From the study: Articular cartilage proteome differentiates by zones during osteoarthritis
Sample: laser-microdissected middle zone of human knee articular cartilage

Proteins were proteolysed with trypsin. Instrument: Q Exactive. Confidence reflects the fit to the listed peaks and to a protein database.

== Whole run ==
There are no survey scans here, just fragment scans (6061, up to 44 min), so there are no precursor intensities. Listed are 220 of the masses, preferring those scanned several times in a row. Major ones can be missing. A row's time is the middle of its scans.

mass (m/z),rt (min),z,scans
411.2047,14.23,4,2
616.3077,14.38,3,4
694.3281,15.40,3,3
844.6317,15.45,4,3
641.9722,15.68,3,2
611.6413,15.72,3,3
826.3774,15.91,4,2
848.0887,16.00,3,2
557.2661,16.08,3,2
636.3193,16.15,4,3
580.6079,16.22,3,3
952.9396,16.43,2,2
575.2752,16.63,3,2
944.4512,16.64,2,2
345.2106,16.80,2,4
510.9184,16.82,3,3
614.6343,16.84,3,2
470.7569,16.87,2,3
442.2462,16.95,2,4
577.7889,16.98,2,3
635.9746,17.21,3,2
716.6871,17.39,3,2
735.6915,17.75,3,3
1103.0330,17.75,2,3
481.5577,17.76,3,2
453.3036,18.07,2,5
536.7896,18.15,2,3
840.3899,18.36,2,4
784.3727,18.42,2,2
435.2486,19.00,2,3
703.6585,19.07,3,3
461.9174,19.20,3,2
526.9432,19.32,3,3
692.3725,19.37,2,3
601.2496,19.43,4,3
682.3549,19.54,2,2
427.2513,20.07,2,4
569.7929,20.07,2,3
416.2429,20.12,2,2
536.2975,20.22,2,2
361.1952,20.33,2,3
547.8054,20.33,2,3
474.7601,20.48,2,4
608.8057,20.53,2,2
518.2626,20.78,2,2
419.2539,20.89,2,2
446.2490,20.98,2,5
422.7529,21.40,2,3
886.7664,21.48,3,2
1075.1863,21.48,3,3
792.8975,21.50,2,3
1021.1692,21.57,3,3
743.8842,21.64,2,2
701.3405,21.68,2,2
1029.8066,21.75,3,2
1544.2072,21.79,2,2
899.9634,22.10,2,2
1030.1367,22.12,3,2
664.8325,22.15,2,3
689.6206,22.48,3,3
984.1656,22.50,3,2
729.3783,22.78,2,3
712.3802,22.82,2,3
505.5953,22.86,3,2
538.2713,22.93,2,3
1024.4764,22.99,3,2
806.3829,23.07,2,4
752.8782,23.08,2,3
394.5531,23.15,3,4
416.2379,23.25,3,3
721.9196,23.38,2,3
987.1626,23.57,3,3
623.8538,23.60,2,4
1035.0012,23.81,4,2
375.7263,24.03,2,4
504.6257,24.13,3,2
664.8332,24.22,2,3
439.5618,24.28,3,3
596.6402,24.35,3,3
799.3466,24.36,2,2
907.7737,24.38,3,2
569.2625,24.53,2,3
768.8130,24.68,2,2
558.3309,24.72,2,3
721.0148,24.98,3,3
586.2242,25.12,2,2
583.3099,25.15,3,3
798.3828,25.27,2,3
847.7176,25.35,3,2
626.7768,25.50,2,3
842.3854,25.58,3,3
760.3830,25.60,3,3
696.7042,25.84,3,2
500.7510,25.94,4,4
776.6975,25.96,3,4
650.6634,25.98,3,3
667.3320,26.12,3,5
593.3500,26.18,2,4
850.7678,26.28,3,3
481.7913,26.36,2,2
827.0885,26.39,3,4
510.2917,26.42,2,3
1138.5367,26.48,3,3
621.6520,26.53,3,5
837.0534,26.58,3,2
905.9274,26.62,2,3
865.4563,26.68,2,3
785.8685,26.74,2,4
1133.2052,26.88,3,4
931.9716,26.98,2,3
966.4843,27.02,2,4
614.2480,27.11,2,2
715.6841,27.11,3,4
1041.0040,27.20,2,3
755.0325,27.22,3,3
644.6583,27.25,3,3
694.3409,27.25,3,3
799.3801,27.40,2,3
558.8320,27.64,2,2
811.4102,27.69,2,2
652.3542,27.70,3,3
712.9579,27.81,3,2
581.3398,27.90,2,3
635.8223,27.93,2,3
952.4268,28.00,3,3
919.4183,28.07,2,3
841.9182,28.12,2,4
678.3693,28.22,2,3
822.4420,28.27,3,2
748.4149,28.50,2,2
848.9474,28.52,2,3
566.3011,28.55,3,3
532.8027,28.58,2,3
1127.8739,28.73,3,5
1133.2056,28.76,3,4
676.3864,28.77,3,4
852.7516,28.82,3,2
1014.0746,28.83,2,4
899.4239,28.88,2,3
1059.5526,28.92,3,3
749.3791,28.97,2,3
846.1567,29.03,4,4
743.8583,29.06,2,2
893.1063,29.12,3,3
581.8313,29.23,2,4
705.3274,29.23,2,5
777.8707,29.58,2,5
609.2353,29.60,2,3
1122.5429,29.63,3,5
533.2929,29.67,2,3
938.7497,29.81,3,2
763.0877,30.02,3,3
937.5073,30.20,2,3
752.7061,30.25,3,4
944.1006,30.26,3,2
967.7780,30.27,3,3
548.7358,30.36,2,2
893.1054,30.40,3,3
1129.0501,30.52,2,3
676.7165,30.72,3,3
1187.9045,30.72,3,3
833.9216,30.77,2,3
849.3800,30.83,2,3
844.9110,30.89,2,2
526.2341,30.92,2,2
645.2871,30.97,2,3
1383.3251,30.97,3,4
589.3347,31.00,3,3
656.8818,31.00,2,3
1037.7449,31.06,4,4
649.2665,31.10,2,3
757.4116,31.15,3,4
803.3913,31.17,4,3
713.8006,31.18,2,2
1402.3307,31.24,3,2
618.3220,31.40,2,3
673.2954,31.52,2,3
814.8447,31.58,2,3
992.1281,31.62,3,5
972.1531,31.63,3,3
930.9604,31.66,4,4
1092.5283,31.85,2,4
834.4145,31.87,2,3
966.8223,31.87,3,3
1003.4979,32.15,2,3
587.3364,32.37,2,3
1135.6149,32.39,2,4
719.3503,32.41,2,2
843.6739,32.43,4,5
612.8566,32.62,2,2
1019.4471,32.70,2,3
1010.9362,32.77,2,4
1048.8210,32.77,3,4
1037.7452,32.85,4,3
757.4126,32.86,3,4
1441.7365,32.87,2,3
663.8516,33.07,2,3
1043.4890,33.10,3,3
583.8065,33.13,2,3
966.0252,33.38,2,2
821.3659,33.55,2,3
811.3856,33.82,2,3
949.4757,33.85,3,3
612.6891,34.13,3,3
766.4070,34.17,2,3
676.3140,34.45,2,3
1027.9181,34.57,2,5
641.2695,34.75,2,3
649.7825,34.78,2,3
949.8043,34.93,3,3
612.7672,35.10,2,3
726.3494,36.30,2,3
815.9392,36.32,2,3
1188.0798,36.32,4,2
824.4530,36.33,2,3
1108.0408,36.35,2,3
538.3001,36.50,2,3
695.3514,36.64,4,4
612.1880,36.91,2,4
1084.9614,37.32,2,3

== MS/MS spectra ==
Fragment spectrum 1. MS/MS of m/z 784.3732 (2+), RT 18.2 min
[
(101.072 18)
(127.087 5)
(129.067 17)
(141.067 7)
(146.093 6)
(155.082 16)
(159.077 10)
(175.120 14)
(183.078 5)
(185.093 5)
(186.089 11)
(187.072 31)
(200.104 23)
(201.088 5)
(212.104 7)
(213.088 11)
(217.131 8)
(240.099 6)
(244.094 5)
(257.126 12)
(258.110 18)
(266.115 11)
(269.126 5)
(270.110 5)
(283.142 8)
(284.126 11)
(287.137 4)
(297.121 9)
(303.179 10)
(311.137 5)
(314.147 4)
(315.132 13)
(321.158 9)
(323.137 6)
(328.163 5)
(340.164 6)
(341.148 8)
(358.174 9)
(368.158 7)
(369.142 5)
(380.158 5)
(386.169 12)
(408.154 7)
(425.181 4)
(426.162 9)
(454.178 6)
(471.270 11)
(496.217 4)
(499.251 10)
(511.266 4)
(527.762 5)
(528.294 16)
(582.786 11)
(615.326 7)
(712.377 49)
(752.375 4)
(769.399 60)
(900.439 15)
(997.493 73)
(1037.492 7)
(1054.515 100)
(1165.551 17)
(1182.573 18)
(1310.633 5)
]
Proposed peptides:
* GEAGAQGPMGPSGPAGAR, probability 99%
Protein: Collagen alpha-1(II) chain (COL2A1, P02458)
Interpreted peaks:
175.120 → y1 +R
303.179 → y3 +GA
471.270 → y5 +PA
528.294 → y6 +G
615.326 → y7 +S
712.377 → y8 +P
769.399 → y9 +G
900.439 → y10 +M
997.493 → y11 +P
499.251 → y11^2
1054.515 → y12 +G
527.762 → y12^2
1182.573 → y13 +Q
1310.633 → y15 +GA
187.072 → b2 +GE
258.110 → b3 +A
315.132 → b4 +G
386.169 → b5 +A
511.266 → y6-NH3
752.375 → y9-NH3
1037.492 → y12-NH3
1165.551 → y13-NH3
582.786 → y13-H2O^2
240.099 → b3-H2O
297.121 → b4-H2O
368.158 → b5-H2O
496.217 → b6-H2O
159.077 → a2
287.137 → a4
358.174 → a5
127.087 → int GP-CO
129.067 → int AG
155.082 → int GP
183.078 → int EA-H2O
185.093 → int PS
186.089 → int QG
200.104 → int AQ
201.088 → int EA
257.126 → int GAQ
283.142 → int QGP
314.147 → int GAQG
328.163 → int AGAQ
101.072 → imm(Q)

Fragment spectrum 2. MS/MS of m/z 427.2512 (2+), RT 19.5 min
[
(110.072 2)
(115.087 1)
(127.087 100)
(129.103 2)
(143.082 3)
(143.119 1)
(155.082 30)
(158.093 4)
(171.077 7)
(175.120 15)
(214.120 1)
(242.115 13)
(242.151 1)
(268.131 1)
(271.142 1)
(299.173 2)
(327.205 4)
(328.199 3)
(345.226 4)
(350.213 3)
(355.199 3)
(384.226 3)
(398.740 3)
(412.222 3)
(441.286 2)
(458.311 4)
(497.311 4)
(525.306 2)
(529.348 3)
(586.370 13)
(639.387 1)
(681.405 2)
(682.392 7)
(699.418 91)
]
Proposed peptides:
* GPP[Oxidation]GALGLR, probability 90%
Protein: Collagen alpha-1(IX) chain (COL9A1, P20849)
Interpreted peaks:
175.120 → y1 +R
345.226 → y3 +GL
458.311 → y4 +L
529.348 → y5 +A
586.370 → y6 +G
699.418 → y7 +P[Oxidation]
350.213 → y7^2
398.740 → y8^2 +P
155.082 → b2 +GP
268.131 → b3 +P[Oxidation]
158.093 → y1-NH3
328.199 → y3-NH3
441.286 → y4-NH3
682.392 → y7-NH3
127.087 → a2
143.082 → int P[Oxidation]G-CO
171.077 → int P[Oxidation]G
242.115 → int P[Oxidation]GA
242.151 → int GAL
299.173 → int GALG
355.199 → int P[Oxidation]GAL
412.222 → int P[Oxidation]GALG
525.306 → int P[Oxidation]GALGL

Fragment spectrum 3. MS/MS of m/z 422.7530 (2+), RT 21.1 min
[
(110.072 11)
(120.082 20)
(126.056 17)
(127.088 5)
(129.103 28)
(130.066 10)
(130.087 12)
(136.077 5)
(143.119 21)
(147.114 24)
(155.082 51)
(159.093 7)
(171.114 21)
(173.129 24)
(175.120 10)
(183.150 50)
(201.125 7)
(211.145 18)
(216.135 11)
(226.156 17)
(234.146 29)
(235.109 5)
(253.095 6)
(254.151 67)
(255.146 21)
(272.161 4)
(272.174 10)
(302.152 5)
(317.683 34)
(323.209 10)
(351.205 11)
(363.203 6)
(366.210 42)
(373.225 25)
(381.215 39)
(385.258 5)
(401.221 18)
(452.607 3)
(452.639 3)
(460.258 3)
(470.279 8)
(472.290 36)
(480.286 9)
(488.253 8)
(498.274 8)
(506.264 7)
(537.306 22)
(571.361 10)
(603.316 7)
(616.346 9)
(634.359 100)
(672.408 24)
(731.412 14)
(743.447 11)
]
Proposed peptides:
* IPPGVFSK, probability 99%
Protein: Prolargin (PRELP, P51888)
Interpreted peaks:
147.114 → y1 +K
234.146 → y2 +S
381.215 → y3 +F
480.286 → y4 +V
537.306 → y5 +G
634.359 → y6 +P
317.683 → y6^2
731.412 → y7 +P
366.210 → y7^2
211.145 → b2 +IP
129.103 → y1-H2O
130.087 → y1-NH3
216.135 → y2-H2O
363.203 → y3-H2O
616.346 → y6-H2O
183.150 → a2
127.088 → int PG-CO
155.082 → int PG
235.109 → int FS
254.151 → int PGV
351.205 → int PPGV
401.221 → int PGVF
488.253 → int PGVFS
498.274 → int PPGVF
120.082 → imm(F)

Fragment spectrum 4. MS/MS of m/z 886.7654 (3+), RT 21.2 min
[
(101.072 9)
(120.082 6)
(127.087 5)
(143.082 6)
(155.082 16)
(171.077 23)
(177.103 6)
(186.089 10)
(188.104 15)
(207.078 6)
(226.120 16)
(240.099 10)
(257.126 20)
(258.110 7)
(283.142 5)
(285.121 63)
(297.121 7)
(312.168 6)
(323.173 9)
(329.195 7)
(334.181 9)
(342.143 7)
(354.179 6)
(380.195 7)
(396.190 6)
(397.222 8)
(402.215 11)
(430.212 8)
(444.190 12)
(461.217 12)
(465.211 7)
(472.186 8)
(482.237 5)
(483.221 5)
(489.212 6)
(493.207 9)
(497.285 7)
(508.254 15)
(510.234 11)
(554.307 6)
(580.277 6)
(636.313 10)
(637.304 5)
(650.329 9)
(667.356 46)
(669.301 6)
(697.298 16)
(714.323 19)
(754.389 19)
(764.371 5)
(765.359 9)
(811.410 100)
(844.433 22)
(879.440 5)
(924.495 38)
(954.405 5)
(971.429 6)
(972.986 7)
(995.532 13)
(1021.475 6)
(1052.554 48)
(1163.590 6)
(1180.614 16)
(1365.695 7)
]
Proposed peptides:
* GFP[Oxidation]GNPGAP[Oxidation]GSPGPAGQQGAIGSP[Oxidation]GPAGPR, probability 35%
Protein: Collagen alpha-1(III) chain (COL3A1, P02461), if the peptide is right
Interpreted peaks:
329.195 → y3 +GPR
497.285 → y5 +PA
554.307 → y6 +G
667.356 → y7 +P[Oxidation]
334.181 → y7^2
754.389 → y8 +S
811.410 → y9 +G
924.495 → y10 +I
995.532 → y11 +A
1052.554 → y12 +G
1180.614 → y13 +Q
1365.695 → y15 +GQ
844.433 → y19^2
972.986 → y22^2 +P[Oxidation]GS
489.212 → b5
714.323 → b8 +PGA
971.429 → b11 +P[Oxidation]GS
312.168 → y3-NH3
650.329 → y7-NH3
1163.590 → y13-NH3
879.440 → y20-NH3^2
472.186 → b5-NH3
697.298 → b8-NH3
954.405 → b11-NH3
177.103 → a2
461.217 → a5
127.087 → int PG-CO
143.082 → int P[Oxidation]G-CO
155.082 → int PG
171.077 → int P[Oxidation]G
186.089 → int GQ
226.120 → int PGA
240.099 → int P[Oxidation]GS-H2O
257.126 → int QQ
258.110 → int P[Oxidation]GS
283.142 → int GPAG
285.121 → int P[Oxidation]GN
323.173 → int PGPA
354.179 → int PAGQ
380.195 → int PGPAG
396.190 → int PGAP[Oxidation]G
482.237 → int PAGQQ
483.221 → int PGAP[Oxidation]GS
508.254 → int PGPAGQ
510.234 → int P[Oxidation]GNPGA
101.072 → imm(Q)
120.082 → imm(F)

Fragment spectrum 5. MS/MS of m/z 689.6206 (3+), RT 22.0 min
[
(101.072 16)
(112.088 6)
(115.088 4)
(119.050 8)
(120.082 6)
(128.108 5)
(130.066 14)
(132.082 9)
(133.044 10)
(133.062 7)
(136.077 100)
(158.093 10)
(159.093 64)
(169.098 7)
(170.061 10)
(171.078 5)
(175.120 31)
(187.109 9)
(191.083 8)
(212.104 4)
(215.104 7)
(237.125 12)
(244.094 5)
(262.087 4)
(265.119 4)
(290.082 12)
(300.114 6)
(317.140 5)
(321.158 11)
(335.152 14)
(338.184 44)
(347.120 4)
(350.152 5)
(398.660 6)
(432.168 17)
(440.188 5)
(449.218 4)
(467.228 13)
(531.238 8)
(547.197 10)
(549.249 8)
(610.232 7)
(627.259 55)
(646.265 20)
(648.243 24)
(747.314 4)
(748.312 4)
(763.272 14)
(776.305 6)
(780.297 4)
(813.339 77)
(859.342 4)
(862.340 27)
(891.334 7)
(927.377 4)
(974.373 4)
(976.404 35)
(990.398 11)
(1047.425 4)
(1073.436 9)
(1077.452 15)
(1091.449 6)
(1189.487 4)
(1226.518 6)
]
Proposed peptides:
* VDC[Carbamidomethyl]RN[Deamidated]TDQTYWC[Carbamidomethyl]EYR, probability 99%
Protein: Fibroblast growth factor-binding protein 2 (FGFBP2, Q9BYJ0)
Interpreted peaks:
175.120 → y1 +R
338.184 → y2 +Y
467.228 → y3 +E
627.259 → y4 +C[Carbamidomethyl]
813.339 → y5 +W
976.404 → y6 +Y
1077.452 → y7 +T
215.104 → b2 +VD
531.238 → b4 +C[Carbamidomethyl]R
646.265 → b5 +N[Deamidated]
747.314 → b6 +T
862.340 → b7 +D
990.398 → b8 +Q
1091.449 → b9 +T
158.093 → y1-NH3
321.158 → y2-NH3
449.218 → y3-H2O
610.232 → y4-NH3
398.660 → y5-NH3^2
1073.436 → b9-H2O
187.109 → a2
237.125 → int TY-CO
244.094 → int DQ
262.087 → int C[Carbamidomethyl]E-CO
265.119 → int TY
290.082 → int C[Carbamidomethyl]E
317.140 → int C[Carbamidomethyl]R
347.120 → int WC[Carbamidomethyl]
350.152 → int YW
432.168 → int DC[Carbamidomethyl]R
547.197 → int DC[Carbamidomethyl]RN[Deamidated]
101.072 → imm(Q)
112.088 → imm(R-NH3)
133.044 → imm(C(cam))
136.077 → imm(Y)
159.093 → imm(W)

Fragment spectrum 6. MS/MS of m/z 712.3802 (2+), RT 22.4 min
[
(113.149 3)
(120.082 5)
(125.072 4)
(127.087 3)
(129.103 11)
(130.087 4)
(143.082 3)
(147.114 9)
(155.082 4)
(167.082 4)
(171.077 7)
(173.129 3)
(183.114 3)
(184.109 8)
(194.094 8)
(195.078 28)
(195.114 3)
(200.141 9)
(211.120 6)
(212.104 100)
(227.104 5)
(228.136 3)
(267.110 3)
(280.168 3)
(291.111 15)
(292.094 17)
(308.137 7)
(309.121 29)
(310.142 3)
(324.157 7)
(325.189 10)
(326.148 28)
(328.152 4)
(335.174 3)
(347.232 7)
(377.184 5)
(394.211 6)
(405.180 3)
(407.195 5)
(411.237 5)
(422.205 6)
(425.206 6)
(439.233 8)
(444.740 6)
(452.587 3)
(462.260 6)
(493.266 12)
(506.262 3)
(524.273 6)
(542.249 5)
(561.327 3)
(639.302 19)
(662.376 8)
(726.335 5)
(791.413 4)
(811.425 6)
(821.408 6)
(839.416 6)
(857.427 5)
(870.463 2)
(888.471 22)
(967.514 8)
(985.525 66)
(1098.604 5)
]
Proposed peptides:
* NPNLPPETVDSLK, probability 99%
Protein: Apolipoprotein D (APOD, P05090)
Interpreted peaks:
147.114 → y1 +K
347.232 → y3 +SL
462.260 → y4 +D
561.327 → y5 +V
662.376 → y6 +T
791.413 → y7 +E
888.471 → y8 +P
444.740 → y8^2
985.525 → y9 +P
493.266 → y9^2
1098.604 → y10 +L
212.104 → b2 +NP
326.148 → b3 +N
439.233 → b4 +L
129.103 → y1-H2O
130.087 → y1-NH3
870.463 → y8-H2O
967.514 → y9-H2O
194.094 → b2-H2O
195.078 → b2-NH3
308.137 → b3-H2O
309.121 → b3-NH3
422.205 → b4-NH3
184.109 → a2
411.237 → a4
195.114 → int PP
200.141 → int NL-CO
227.104 → int PE
228.136 → int NL
310.142 → int PET-H2O
324.157 → int PPE
325.189 → int PNL
328.152 → int PET
425.206 → int PPET
524.273 → int PPETV
542.249 → int PETVD
639.302 → int PPETVD

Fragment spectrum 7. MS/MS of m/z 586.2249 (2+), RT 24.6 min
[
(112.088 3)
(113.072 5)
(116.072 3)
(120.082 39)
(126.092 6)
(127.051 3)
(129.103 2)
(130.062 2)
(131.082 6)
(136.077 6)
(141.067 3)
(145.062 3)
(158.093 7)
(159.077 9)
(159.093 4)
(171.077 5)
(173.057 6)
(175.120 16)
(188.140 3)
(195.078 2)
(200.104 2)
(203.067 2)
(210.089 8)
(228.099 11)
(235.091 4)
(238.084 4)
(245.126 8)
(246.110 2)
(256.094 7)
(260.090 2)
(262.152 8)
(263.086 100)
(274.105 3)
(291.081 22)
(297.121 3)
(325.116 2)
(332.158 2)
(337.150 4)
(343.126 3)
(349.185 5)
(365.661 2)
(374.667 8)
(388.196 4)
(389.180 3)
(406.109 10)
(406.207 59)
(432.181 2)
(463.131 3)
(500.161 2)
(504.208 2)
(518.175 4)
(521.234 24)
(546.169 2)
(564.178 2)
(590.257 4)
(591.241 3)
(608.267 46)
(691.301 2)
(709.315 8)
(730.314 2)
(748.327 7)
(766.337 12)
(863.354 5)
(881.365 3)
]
Proposed peptides:
* C[Pyro-carbamidomethyl]FDGTSDGSSR, probability 75%
Protein: Cartilage intermediate layer protein 1 (CILP, O75339), if the peptide is right
Interpreted peaks:
175.120 → y1 +R
262.152 → y2 +S
349.185 → y3 +S
406.207 → y4 +G
521.234 → y5 +D
608.267 → y6 +S
709.315 → y7 +T
766.337 → y8 +G
881.365 → y9 +D
291.081 → b2 +C[Pyro-carbamidomethyl]F
406.109 → b3 +D
463.131 → b4 +G
564.178 → b5 +T
158.093 → y1-NH3
245.126 → y2-NH3
332.158 → y3-NH3
388.196 → y4-H2O
389.180 → y4-NH3
504.208 → y5-NH3
590.257 → y6-H2O
591.241 → y6-NH3
691.301 → y7-H2O
748.327 → y8-H2O
374.667 → y8-H2O^2
863.354 → y9-H2O
432.181 → y9-H2O^2
546.169 → b5-H2O
263.086 → a2
127.051 → int GS-H2O
131.082 → int GT-CO
141.067 → int GT-H2O
145.062 → int GS
159.077 → int GT
173.057 → int DG
203.067 → int SD
228.099 → int GTS-H2O
246.110 → int GTS
256.094 → int DGT-H2O
260.090 → int SDG
274.105 → int DGT
112.088 → imm(R-NH3)
120.082 → imm(F)

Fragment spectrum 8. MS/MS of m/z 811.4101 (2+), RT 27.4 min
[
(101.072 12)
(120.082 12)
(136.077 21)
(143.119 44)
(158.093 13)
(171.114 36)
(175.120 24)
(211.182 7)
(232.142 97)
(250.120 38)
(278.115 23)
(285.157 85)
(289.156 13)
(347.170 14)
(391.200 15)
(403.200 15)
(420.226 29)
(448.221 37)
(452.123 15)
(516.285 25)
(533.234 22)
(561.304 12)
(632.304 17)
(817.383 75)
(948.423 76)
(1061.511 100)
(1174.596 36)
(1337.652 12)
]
Proposed peptides:
* GLNYIIMGQVGEDGR, probability 99%
Protein: Procollagen C-endopeptidase enhancer 2 (PCOLCE2, Q9UKZ9)
Interpreted peaks:
175.120 → y1 +R
232.142 → y2 +G
347.170 → y3 +D
533.234 → y5 +GE
632.304 → y6 +V
817.383 → y8 +GQ
948.423 → y9 +M
1061.511 → y10 +I
1174.596 → y11 +I
1337.652 → y12 +Y
171.114 → b2 +GL
285.157 → b3 +N
448.221 → b4 +Y
561.304 → b5 +I
158.093 → y1-NH3
143.119 → a2
420.226 → a4
250.120 → int NY-CO
278.115 → int NY
391.200 → int LNY
101.072 → imm(Q)
136.077 → imm(Y)

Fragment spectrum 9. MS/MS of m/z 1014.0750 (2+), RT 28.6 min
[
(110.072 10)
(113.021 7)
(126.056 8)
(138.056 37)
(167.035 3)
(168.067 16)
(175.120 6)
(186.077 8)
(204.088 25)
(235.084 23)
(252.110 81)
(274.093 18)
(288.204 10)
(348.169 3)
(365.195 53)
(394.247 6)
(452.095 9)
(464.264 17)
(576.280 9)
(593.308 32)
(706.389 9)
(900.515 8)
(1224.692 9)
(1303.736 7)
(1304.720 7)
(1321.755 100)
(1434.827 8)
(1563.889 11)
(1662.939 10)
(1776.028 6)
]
Proposed peptides:
* NHLVEIPPNLPSSLVELR, probability 99%
Protein: Biglycan (BGN, P21810)
Interpreted peaks:
175.120 → y1 +R
288.204 → y2 +L
900.515 → y8
1321.755 → y12
1434.827 → y13 +I
1563.889 → y14 +E
1662.939 → y15 +V
1776.028 → y16 +L
252.110 → b2 +NH
365.195 → b3 +L
464.264 → b4 +V
593.308 → b5 +E
706.389 → b6 +I
1224.692 → b11
1303.736 → y12-H2O
1304.720 → y12-NH3
235.084 → b2-NH3
348.169 → b3-NH3
576.280 → b5-NH3
110.072 → imm(H)

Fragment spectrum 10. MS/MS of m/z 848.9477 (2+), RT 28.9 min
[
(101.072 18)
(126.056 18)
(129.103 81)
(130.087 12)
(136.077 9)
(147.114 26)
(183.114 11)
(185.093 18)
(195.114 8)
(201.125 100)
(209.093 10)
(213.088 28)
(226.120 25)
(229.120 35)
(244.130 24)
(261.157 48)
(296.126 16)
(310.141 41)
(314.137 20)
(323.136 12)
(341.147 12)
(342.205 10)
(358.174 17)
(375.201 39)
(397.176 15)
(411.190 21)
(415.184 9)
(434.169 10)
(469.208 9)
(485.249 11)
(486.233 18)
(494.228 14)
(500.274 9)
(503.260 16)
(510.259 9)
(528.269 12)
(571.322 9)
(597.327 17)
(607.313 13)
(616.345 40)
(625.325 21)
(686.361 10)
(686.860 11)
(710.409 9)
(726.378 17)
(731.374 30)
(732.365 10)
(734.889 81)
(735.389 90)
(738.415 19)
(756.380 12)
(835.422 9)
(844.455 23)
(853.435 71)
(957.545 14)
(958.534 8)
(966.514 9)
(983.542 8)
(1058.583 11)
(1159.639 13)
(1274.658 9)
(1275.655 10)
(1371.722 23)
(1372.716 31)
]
Proposed peptides:
* DLPPDTTLLDLQNNK, probability 99%
Protein: Decorin (DCN, P07585)
Interpreted peaks:
147.114 → y1 +K
261.157 → y2 +N
375.201 → y3 +N
503.260 → y4 +Q
616.345 → y5 +L
731.374 → y6 +D
844.455 → y7 +L
957.545 → y8 +L
1058.583 → y9 +T
1159.639 → y10 +T
1274.658 → y11 +D
1371.722 → y12 +P
686.361 → y12^2
734.889 → y13^2 +P
229.120 → b2 +DL
853.435 → b8
966.514 → b9 +L
129.103 → y1-H2O
130.087 → y1-NH3
244.130 → y2-NH3
358.174 → y3-NH3
485.249 → y4-H2O
486.233 → y4-NH3
571.322 → y10-H2O^2
726.378 → y13-NH3^2
835.422 → b8-H2O
201.125 → a2
185.093 → int PD-CO
195.114 → int PP
213.088 → int PD
296.126 → int PDT-H2O
310.141 → int PPD
314.137 → int PDT
342.205 → int LLD
411.190 → int PPDT
415.184 → int PDTT
528.269 → int PDTTL
625.325 → int PPDTTL
101.072 → imm(Q)
686.860 → y12^2 13C
735.389 → y13^2 13C
1275.655 → y11 13C
1372.716 → y12 13C

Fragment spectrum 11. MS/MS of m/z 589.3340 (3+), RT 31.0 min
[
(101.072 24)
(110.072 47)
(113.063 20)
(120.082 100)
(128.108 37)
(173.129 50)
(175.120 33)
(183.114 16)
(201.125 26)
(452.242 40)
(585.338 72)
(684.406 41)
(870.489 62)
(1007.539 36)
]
Proposed peptides:
* VTFLGLQHWVPELAR, probability 90%
Protein: Lactadherin (MFGE8, Q08431)
Interpreted peaks:
175.120 → y1 +R
585.338 → y5
684.406 → y6 +V
870.489 → y7 +W
1007.539 → y8 +H
201.125 → b2 +VT
183.114 → b2-H2O
173.129 → a2
101.072 → imm(Q)
110.072 → imm(H)
120.082 → imm(F)

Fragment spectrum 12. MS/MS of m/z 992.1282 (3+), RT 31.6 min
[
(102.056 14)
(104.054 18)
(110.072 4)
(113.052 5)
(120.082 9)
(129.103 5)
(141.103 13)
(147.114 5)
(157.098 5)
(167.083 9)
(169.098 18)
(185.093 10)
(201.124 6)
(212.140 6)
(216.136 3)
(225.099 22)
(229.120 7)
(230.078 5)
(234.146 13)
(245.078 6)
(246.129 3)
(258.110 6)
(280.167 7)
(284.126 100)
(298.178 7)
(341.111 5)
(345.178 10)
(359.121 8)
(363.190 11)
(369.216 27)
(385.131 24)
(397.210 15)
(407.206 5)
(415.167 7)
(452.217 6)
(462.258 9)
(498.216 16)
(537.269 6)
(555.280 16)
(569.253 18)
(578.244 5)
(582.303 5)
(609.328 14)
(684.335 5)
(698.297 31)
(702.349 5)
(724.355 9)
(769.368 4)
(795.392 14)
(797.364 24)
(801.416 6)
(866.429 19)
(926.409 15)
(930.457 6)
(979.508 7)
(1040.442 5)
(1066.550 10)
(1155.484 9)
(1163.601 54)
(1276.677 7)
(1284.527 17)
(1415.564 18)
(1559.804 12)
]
Proposed peptides:
* SHC[Carbamidomethyl]IAEVENDEMPADLPSLAADFVESK, probability 99%
Protein: Albumin (ALB, P02768)
Interpreted peaks:
147.114 → y1 +K
234.146 → y2 +S
363.190 → y3 +E
462.258 → y4 +V
609.328 → y5 +F
724.355 → y6 +D
795.392 → y7 +A
866.429 → y8 +A
979.508 → y9 +L
1066.550 → y10 +S
1163.601 → y11 +P
582.303 → y11^2
1276.677 → y12 +L
1559.804 → y15 +PAD
225.099 → b2 +SH
113.052 → b2^2
385.131 → b3 +C[Carbamidomethyl]
498.216 → b4 +I
569.253 → b5 +A
698.297 → b6 +E
797.364 → b7 +V
926.409 → b8 +E
1155.484 → b10 +ND
578.244 → b10^2
1284.527 → b11 +E
1415.564 → b12 +M
129.103 → y1-H2O
216.136 → y2-H2O
345.178 → y3-H2O
769.368 → a7
141.103 → int PA-CO
157.098 → int PS-CO
167.083 → int PS-H2O
169.098 → int PA
185.093 → int PS
201.124 → int SL
229.120 → int EV
230.078 → int ND
245.078 → int DE
258.110 → int AAD
280.167 → int LPS-H2O
284.126 → int PAD
298.178 → int LPS
341.111 → int END-H2O
359.121 → int END
369.216 → int PSLA
397.210 → int PADL
415.167 → int MPAD
555.280 → int PSLAAD
102.056 → imm(E)
104.054 → imm(M)
110.072 → imm(H)
120.082 → imm(F)

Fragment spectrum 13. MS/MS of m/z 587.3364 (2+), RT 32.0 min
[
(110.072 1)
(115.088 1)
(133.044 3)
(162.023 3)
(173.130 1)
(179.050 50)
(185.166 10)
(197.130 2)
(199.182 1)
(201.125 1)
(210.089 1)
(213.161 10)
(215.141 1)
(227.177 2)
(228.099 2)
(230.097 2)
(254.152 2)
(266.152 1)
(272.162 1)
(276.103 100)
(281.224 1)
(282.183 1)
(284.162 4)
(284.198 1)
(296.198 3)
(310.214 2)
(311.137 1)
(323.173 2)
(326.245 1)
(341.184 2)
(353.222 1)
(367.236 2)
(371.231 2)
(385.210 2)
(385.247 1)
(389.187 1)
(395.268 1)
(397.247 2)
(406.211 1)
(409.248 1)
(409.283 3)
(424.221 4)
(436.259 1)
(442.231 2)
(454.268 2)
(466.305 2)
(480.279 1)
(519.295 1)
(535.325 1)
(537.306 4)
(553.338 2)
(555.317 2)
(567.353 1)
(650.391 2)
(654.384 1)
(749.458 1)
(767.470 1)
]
Proposed peptides:
* VLLGTSLTIPC[Carbamidomethyl], probability 98%
Protein: Aggrecan core protein (ACAN, P16112)
Interpreted peaks:
179.050 → y1 +C[Carbamidomethyl]
276.103 → y2 +P
389.187 → y3 +I
213.161 → b2 +VL
326.245 → b3 +L
466.305 → b5-H2O
553.338 → b6-H2O
767.470 → b8-H2O
185.166 → a2
173.130 → int SL-CO
197.130 → int LT-H2O
199.182 → int LL-CO
201.125 → int SL
215.141 → int LT
227.177 → int LL
254.152 → int LGT-H2O
272.162 → int LGT
284.198 → int LLG
385.247 → int LLGT
133.044 → imm(C(cam))

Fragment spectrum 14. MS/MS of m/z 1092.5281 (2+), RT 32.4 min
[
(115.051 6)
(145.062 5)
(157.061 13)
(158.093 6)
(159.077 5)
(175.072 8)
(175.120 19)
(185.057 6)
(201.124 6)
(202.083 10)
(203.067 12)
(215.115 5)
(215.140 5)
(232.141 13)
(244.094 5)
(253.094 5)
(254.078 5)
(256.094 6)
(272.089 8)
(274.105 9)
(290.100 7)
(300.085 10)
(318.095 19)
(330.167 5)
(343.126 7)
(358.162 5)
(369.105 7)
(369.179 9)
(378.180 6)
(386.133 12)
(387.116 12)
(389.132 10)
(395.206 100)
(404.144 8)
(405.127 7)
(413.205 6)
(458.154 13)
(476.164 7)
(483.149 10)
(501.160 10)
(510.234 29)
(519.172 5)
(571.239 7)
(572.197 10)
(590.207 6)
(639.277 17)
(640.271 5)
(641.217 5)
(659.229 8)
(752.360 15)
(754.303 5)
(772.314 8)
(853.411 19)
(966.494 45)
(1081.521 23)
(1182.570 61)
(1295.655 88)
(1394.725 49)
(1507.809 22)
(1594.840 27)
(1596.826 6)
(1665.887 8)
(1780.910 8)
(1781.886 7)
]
Proposed peptides:
* GGSDSDASLVITDLTLEDYGR, probability 99%
Protein: Hyaluronan and proteoglycan link protein 1 (HAPLN1, P10915)
Interpreted peaks:
175.120 → y1 +R
232.141 → y2 +G
395.206 → y3 +Y
510.234 → y4 +D
639.277 → y5 +E
752.360 → y6 +L
853.411 → y7 +T
966.494 → y8 +L
1081.521 → y9 +D
1182.570 → y10 +T
1295.655 → y11 +I
1394.725 → y12 +V
1507.809 → y13 +L
1594.840 → y14 +S
1665.887 → y15 +A
1780.910 → y16 +D
115.051 → b2 +GG
202.083 → b3 +S
404.144 → b5 +DS
519.172 → b6 +D
590.207 → b7 +A
158.093 → y1-NH3
215.115 → y2-NH3
378.180 → y3-NH3
386.133 → b5-H2O
501.160 → b6-H2O
572.197 → b7-H2O
659.229 → b8-H2O
772.314 → b9-H2O
145.062 → int GS
159.077 → int AS
175.072 → int SD-CO
185.057 → int SD-H2O
201.124 → int SL
203.067 → int SD
215.140 → int IT
256.094 → int SDA-H2O
272.089 → int SDS-H2O
274.105 → int SDA
290.100 → int SDS
300.085 → int DSD-H2O
318.095 → int DSD
330.167 → int ITD
358.162 → int LED
389.132 → int DSDA
405.127 → int SDSD

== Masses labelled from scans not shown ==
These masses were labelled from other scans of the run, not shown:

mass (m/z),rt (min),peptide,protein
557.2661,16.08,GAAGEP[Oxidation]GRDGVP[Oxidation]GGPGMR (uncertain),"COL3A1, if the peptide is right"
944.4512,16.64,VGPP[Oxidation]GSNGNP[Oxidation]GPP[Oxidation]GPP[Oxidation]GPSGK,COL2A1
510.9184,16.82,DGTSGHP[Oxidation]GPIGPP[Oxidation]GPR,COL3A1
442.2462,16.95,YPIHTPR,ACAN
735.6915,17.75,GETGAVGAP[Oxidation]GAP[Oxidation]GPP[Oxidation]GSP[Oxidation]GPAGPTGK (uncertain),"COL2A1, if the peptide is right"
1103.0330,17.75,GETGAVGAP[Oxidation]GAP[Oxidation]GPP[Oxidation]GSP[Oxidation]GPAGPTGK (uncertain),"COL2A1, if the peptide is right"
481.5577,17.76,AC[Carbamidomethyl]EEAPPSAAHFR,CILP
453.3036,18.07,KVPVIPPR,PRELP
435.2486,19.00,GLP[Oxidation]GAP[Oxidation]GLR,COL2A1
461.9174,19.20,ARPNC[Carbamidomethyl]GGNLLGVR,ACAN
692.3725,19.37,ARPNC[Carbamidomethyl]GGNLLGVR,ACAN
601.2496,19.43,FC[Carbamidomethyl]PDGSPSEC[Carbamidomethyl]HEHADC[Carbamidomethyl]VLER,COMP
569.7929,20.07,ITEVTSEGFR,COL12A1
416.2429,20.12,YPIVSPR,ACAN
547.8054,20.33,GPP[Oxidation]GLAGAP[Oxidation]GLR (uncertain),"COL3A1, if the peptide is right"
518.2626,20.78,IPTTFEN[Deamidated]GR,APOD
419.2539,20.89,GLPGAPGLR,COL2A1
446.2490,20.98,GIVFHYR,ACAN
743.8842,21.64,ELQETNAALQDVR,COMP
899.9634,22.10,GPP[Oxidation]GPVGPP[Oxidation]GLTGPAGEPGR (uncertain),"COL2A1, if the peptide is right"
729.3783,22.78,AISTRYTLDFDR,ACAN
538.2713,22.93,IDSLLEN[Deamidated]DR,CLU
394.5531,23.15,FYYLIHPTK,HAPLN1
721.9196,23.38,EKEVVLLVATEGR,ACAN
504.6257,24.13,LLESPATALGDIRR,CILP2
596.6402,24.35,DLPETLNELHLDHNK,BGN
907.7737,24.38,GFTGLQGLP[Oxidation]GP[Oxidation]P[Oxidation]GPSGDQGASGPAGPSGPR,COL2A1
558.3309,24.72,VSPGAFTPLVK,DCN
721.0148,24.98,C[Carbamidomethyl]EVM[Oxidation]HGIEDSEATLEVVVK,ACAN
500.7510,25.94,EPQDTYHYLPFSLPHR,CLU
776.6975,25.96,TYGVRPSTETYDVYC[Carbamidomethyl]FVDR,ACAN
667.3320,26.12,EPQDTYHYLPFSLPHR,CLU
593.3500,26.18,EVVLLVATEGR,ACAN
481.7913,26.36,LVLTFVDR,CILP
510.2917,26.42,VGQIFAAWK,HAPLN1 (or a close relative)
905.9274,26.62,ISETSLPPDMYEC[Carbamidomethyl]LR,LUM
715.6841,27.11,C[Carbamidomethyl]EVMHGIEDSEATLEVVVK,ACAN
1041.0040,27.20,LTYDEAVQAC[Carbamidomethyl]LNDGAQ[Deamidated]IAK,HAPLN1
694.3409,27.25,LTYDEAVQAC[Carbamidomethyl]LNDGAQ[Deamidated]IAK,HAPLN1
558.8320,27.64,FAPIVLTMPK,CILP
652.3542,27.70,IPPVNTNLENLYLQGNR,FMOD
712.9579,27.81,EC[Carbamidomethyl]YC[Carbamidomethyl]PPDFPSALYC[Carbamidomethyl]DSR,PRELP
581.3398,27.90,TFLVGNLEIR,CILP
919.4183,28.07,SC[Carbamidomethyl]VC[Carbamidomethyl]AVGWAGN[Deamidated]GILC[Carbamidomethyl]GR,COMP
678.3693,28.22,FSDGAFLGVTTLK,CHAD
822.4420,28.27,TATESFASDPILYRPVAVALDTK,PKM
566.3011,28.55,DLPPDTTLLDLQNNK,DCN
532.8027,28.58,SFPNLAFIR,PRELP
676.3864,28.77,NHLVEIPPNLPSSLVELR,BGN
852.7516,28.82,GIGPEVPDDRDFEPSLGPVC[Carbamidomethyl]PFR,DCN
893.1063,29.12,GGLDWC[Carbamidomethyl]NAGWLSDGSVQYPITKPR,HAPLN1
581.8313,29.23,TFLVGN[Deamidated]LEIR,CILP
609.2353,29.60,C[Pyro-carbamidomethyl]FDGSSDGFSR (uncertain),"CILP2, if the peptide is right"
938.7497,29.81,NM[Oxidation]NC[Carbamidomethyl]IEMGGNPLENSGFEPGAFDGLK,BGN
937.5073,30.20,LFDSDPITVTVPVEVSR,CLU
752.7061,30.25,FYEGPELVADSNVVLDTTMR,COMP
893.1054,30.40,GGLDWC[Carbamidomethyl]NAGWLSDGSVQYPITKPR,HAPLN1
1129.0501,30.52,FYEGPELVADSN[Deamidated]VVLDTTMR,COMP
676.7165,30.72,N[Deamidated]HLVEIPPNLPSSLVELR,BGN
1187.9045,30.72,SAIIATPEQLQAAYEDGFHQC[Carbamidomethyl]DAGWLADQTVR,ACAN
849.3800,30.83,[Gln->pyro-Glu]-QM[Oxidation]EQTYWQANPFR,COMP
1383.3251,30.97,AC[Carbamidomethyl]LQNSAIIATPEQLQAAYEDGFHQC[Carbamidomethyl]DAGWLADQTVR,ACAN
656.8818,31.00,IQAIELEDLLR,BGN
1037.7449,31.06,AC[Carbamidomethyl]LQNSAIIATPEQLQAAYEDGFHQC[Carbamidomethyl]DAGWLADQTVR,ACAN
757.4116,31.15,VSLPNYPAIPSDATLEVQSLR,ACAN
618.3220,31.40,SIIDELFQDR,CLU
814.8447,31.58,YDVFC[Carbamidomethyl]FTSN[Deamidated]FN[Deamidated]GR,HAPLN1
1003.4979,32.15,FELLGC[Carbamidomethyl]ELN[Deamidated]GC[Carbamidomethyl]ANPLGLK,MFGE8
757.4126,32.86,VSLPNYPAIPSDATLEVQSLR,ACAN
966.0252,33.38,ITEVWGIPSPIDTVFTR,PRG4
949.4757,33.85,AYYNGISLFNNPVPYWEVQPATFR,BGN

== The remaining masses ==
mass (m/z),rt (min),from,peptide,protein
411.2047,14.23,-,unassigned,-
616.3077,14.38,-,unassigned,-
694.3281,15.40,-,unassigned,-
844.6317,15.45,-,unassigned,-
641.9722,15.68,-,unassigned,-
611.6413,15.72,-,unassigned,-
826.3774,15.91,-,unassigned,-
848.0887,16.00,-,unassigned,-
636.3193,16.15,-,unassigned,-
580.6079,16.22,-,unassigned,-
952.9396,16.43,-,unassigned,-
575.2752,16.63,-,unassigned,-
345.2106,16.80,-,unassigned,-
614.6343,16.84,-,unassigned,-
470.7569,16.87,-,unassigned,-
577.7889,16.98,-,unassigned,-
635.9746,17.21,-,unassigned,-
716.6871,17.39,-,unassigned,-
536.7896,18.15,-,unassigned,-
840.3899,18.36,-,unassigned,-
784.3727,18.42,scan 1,GEAGAQGPMGPSGPAGAR,COL2A1
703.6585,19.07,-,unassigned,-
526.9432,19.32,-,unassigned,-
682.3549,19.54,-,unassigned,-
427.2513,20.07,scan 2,GPP[Oxidation]GALGLR,COL9A1
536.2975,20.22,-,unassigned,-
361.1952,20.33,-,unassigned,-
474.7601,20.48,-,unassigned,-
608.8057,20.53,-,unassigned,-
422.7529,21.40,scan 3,IPPGVFSK,PRELP
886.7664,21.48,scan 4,GFP[Oxidation]GNPGAP[Oxidation]GSPGPAGQQGAIGSP[Oxidation]GPAGPR (only a guess),"COL3A1, if the peptide is right"
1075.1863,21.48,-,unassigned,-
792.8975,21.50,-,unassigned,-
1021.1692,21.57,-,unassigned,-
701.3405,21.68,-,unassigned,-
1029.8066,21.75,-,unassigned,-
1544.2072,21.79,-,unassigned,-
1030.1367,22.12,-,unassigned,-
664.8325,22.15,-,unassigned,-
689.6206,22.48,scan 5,VDC[Carbamidomethyl]RN[Deamidated]TDQTYWC[Carbamidomethyl]EYR,FGFBP2
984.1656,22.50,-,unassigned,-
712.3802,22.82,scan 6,NPNLPPETVDSLK,APOD
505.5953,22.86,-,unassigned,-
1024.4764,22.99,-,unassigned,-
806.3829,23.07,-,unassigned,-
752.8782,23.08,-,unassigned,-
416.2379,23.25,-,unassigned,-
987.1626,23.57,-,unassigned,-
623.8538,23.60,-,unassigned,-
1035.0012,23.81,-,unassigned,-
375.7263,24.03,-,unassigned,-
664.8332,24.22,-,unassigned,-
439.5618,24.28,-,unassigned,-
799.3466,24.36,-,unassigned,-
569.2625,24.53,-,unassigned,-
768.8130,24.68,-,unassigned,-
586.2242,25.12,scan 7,C[Pyro-carbamidomethyl]FDGTSDGSSR (uncertain),"CILP, if the peptide is right"
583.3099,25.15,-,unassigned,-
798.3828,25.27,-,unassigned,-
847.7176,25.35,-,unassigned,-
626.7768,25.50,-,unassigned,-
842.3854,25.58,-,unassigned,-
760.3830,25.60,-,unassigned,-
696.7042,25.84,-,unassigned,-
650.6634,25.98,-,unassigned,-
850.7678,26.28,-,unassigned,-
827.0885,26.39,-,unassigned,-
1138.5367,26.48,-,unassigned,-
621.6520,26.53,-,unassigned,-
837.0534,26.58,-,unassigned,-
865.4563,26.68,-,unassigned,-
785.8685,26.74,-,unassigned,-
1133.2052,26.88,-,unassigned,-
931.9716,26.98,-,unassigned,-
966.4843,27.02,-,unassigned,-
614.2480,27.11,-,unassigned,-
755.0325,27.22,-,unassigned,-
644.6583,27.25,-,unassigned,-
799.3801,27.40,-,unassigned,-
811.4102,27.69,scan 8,GLNYIIMGQVGEDGR,PCOLCE2
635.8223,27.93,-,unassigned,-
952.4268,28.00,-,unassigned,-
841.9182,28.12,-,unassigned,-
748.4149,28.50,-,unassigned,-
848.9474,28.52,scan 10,DLPPDTTLLDLQNNK,DCN
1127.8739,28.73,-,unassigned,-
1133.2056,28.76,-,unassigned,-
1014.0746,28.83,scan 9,NHLVEIPPNLPSSLVELR,BGN
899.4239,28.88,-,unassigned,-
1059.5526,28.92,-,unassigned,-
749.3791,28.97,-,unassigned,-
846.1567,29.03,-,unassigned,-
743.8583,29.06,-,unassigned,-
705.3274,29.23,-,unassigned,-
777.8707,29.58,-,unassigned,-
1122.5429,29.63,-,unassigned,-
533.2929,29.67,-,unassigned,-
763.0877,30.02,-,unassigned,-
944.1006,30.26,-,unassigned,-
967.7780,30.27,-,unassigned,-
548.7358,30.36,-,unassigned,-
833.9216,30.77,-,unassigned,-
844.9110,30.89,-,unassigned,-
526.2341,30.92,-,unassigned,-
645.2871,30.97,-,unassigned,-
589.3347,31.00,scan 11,VTFLGLQHWVPELAR,MFGE8
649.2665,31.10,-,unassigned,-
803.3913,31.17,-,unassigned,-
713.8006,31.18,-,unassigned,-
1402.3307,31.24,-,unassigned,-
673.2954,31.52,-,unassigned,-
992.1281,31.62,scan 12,SHC[Carbamidomethyl]IAEVENDEMPADLPSLAADFVESK,ALB
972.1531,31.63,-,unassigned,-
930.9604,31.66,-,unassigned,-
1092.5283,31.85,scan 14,GGSDSDASLVITDLTLEDYGR,HAPLN1
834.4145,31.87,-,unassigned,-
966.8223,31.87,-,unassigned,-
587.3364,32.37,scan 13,VLLGTSLTIPC[Carbamidomethyl],ACAN
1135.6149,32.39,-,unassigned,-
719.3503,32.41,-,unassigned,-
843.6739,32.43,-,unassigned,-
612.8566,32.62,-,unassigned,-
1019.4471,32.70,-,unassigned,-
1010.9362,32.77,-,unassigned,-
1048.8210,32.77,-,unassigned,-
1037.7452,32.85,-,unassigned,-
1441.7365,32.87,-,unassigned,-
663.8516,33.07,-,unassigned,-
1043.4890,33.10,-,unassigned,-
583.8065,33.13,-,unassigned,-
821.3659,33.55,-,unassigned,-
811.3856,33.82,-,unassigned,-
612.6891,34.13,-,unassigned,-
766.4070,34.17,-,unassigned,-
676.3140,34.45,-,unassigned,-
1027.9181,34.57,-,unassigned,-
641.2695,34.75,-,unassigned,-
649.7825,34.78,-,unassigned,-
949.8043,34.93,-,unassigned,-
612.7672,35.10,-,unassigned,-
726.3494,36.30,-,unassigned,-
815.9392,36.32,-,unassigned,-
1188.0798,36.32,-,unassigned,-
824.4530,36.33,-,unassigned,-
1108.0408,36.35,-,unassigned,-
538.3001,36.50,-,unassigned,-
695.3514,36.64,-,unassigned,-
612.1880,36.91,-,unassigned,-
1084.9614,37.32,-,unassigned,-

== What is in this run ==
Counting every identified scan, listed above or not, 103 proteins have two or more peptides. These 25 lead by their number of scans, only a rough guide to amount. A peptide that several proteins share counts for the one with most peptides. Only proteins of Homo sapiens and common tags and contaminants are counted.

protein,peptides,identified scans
"Aggrecan core protein (ACAN, P16112)",61,203
"Cartilage oligomeric matrix protein (COMP, P49747)",64,168
"Collagen alpha-1(II) chain (COL2A1, P02458)",62,157
"Clusterin (CLU, P10909)",24,96
"Cartilage intermediate layer protein 1 (CILP, O75339)",43,72
"Collagen alpha-1(III) chain (COL3A1, P02461)",38,68
"Fibronectin (FN1, P02751)",45,67
"Albumin (ALB, P02768)",35,66
"Biglycan (BGN, P21810)",19,52
"Hyaluronan and proteoglycan link protein 1 (HAPLN1, P10915)",22,50
"Prolargin (PRELP, P51888)",19,49
"Thrombospondin-1 (THBS1, P07996)",37,46
"Cartilage intermediate layer protein 2 (CILP2, Q8IUL8)",27,34
"Collagen alpha-1(XII) chain (COL12A1, Q99715)",27,27
"Fibrillin-1 (FBN1, P35555)",24,27
"Collagen alpha-3(VI) chain (COL6A3, P12111)",24,26
"Decorin (DCN, P07585)",13,25
"Vimentin (VIM, P08670)",18,20
"Lactadherin (MFGE8, Q08431)",13,19
"Fibromodulin (FMOD, Q06828)",7,17
"Serotransferrin (TF, P02787)",15,15
"Trypsin (P00761, Sus scrofa), a common contaminant",7,15
"Pyruvate kinase PKM (PKM, P14618)",11,14
"Lumican (LUM, P51884)",8,14
"Fibroblast growth factor-binding protein 2 (FGFBP2, Q9BYJ0)",8,13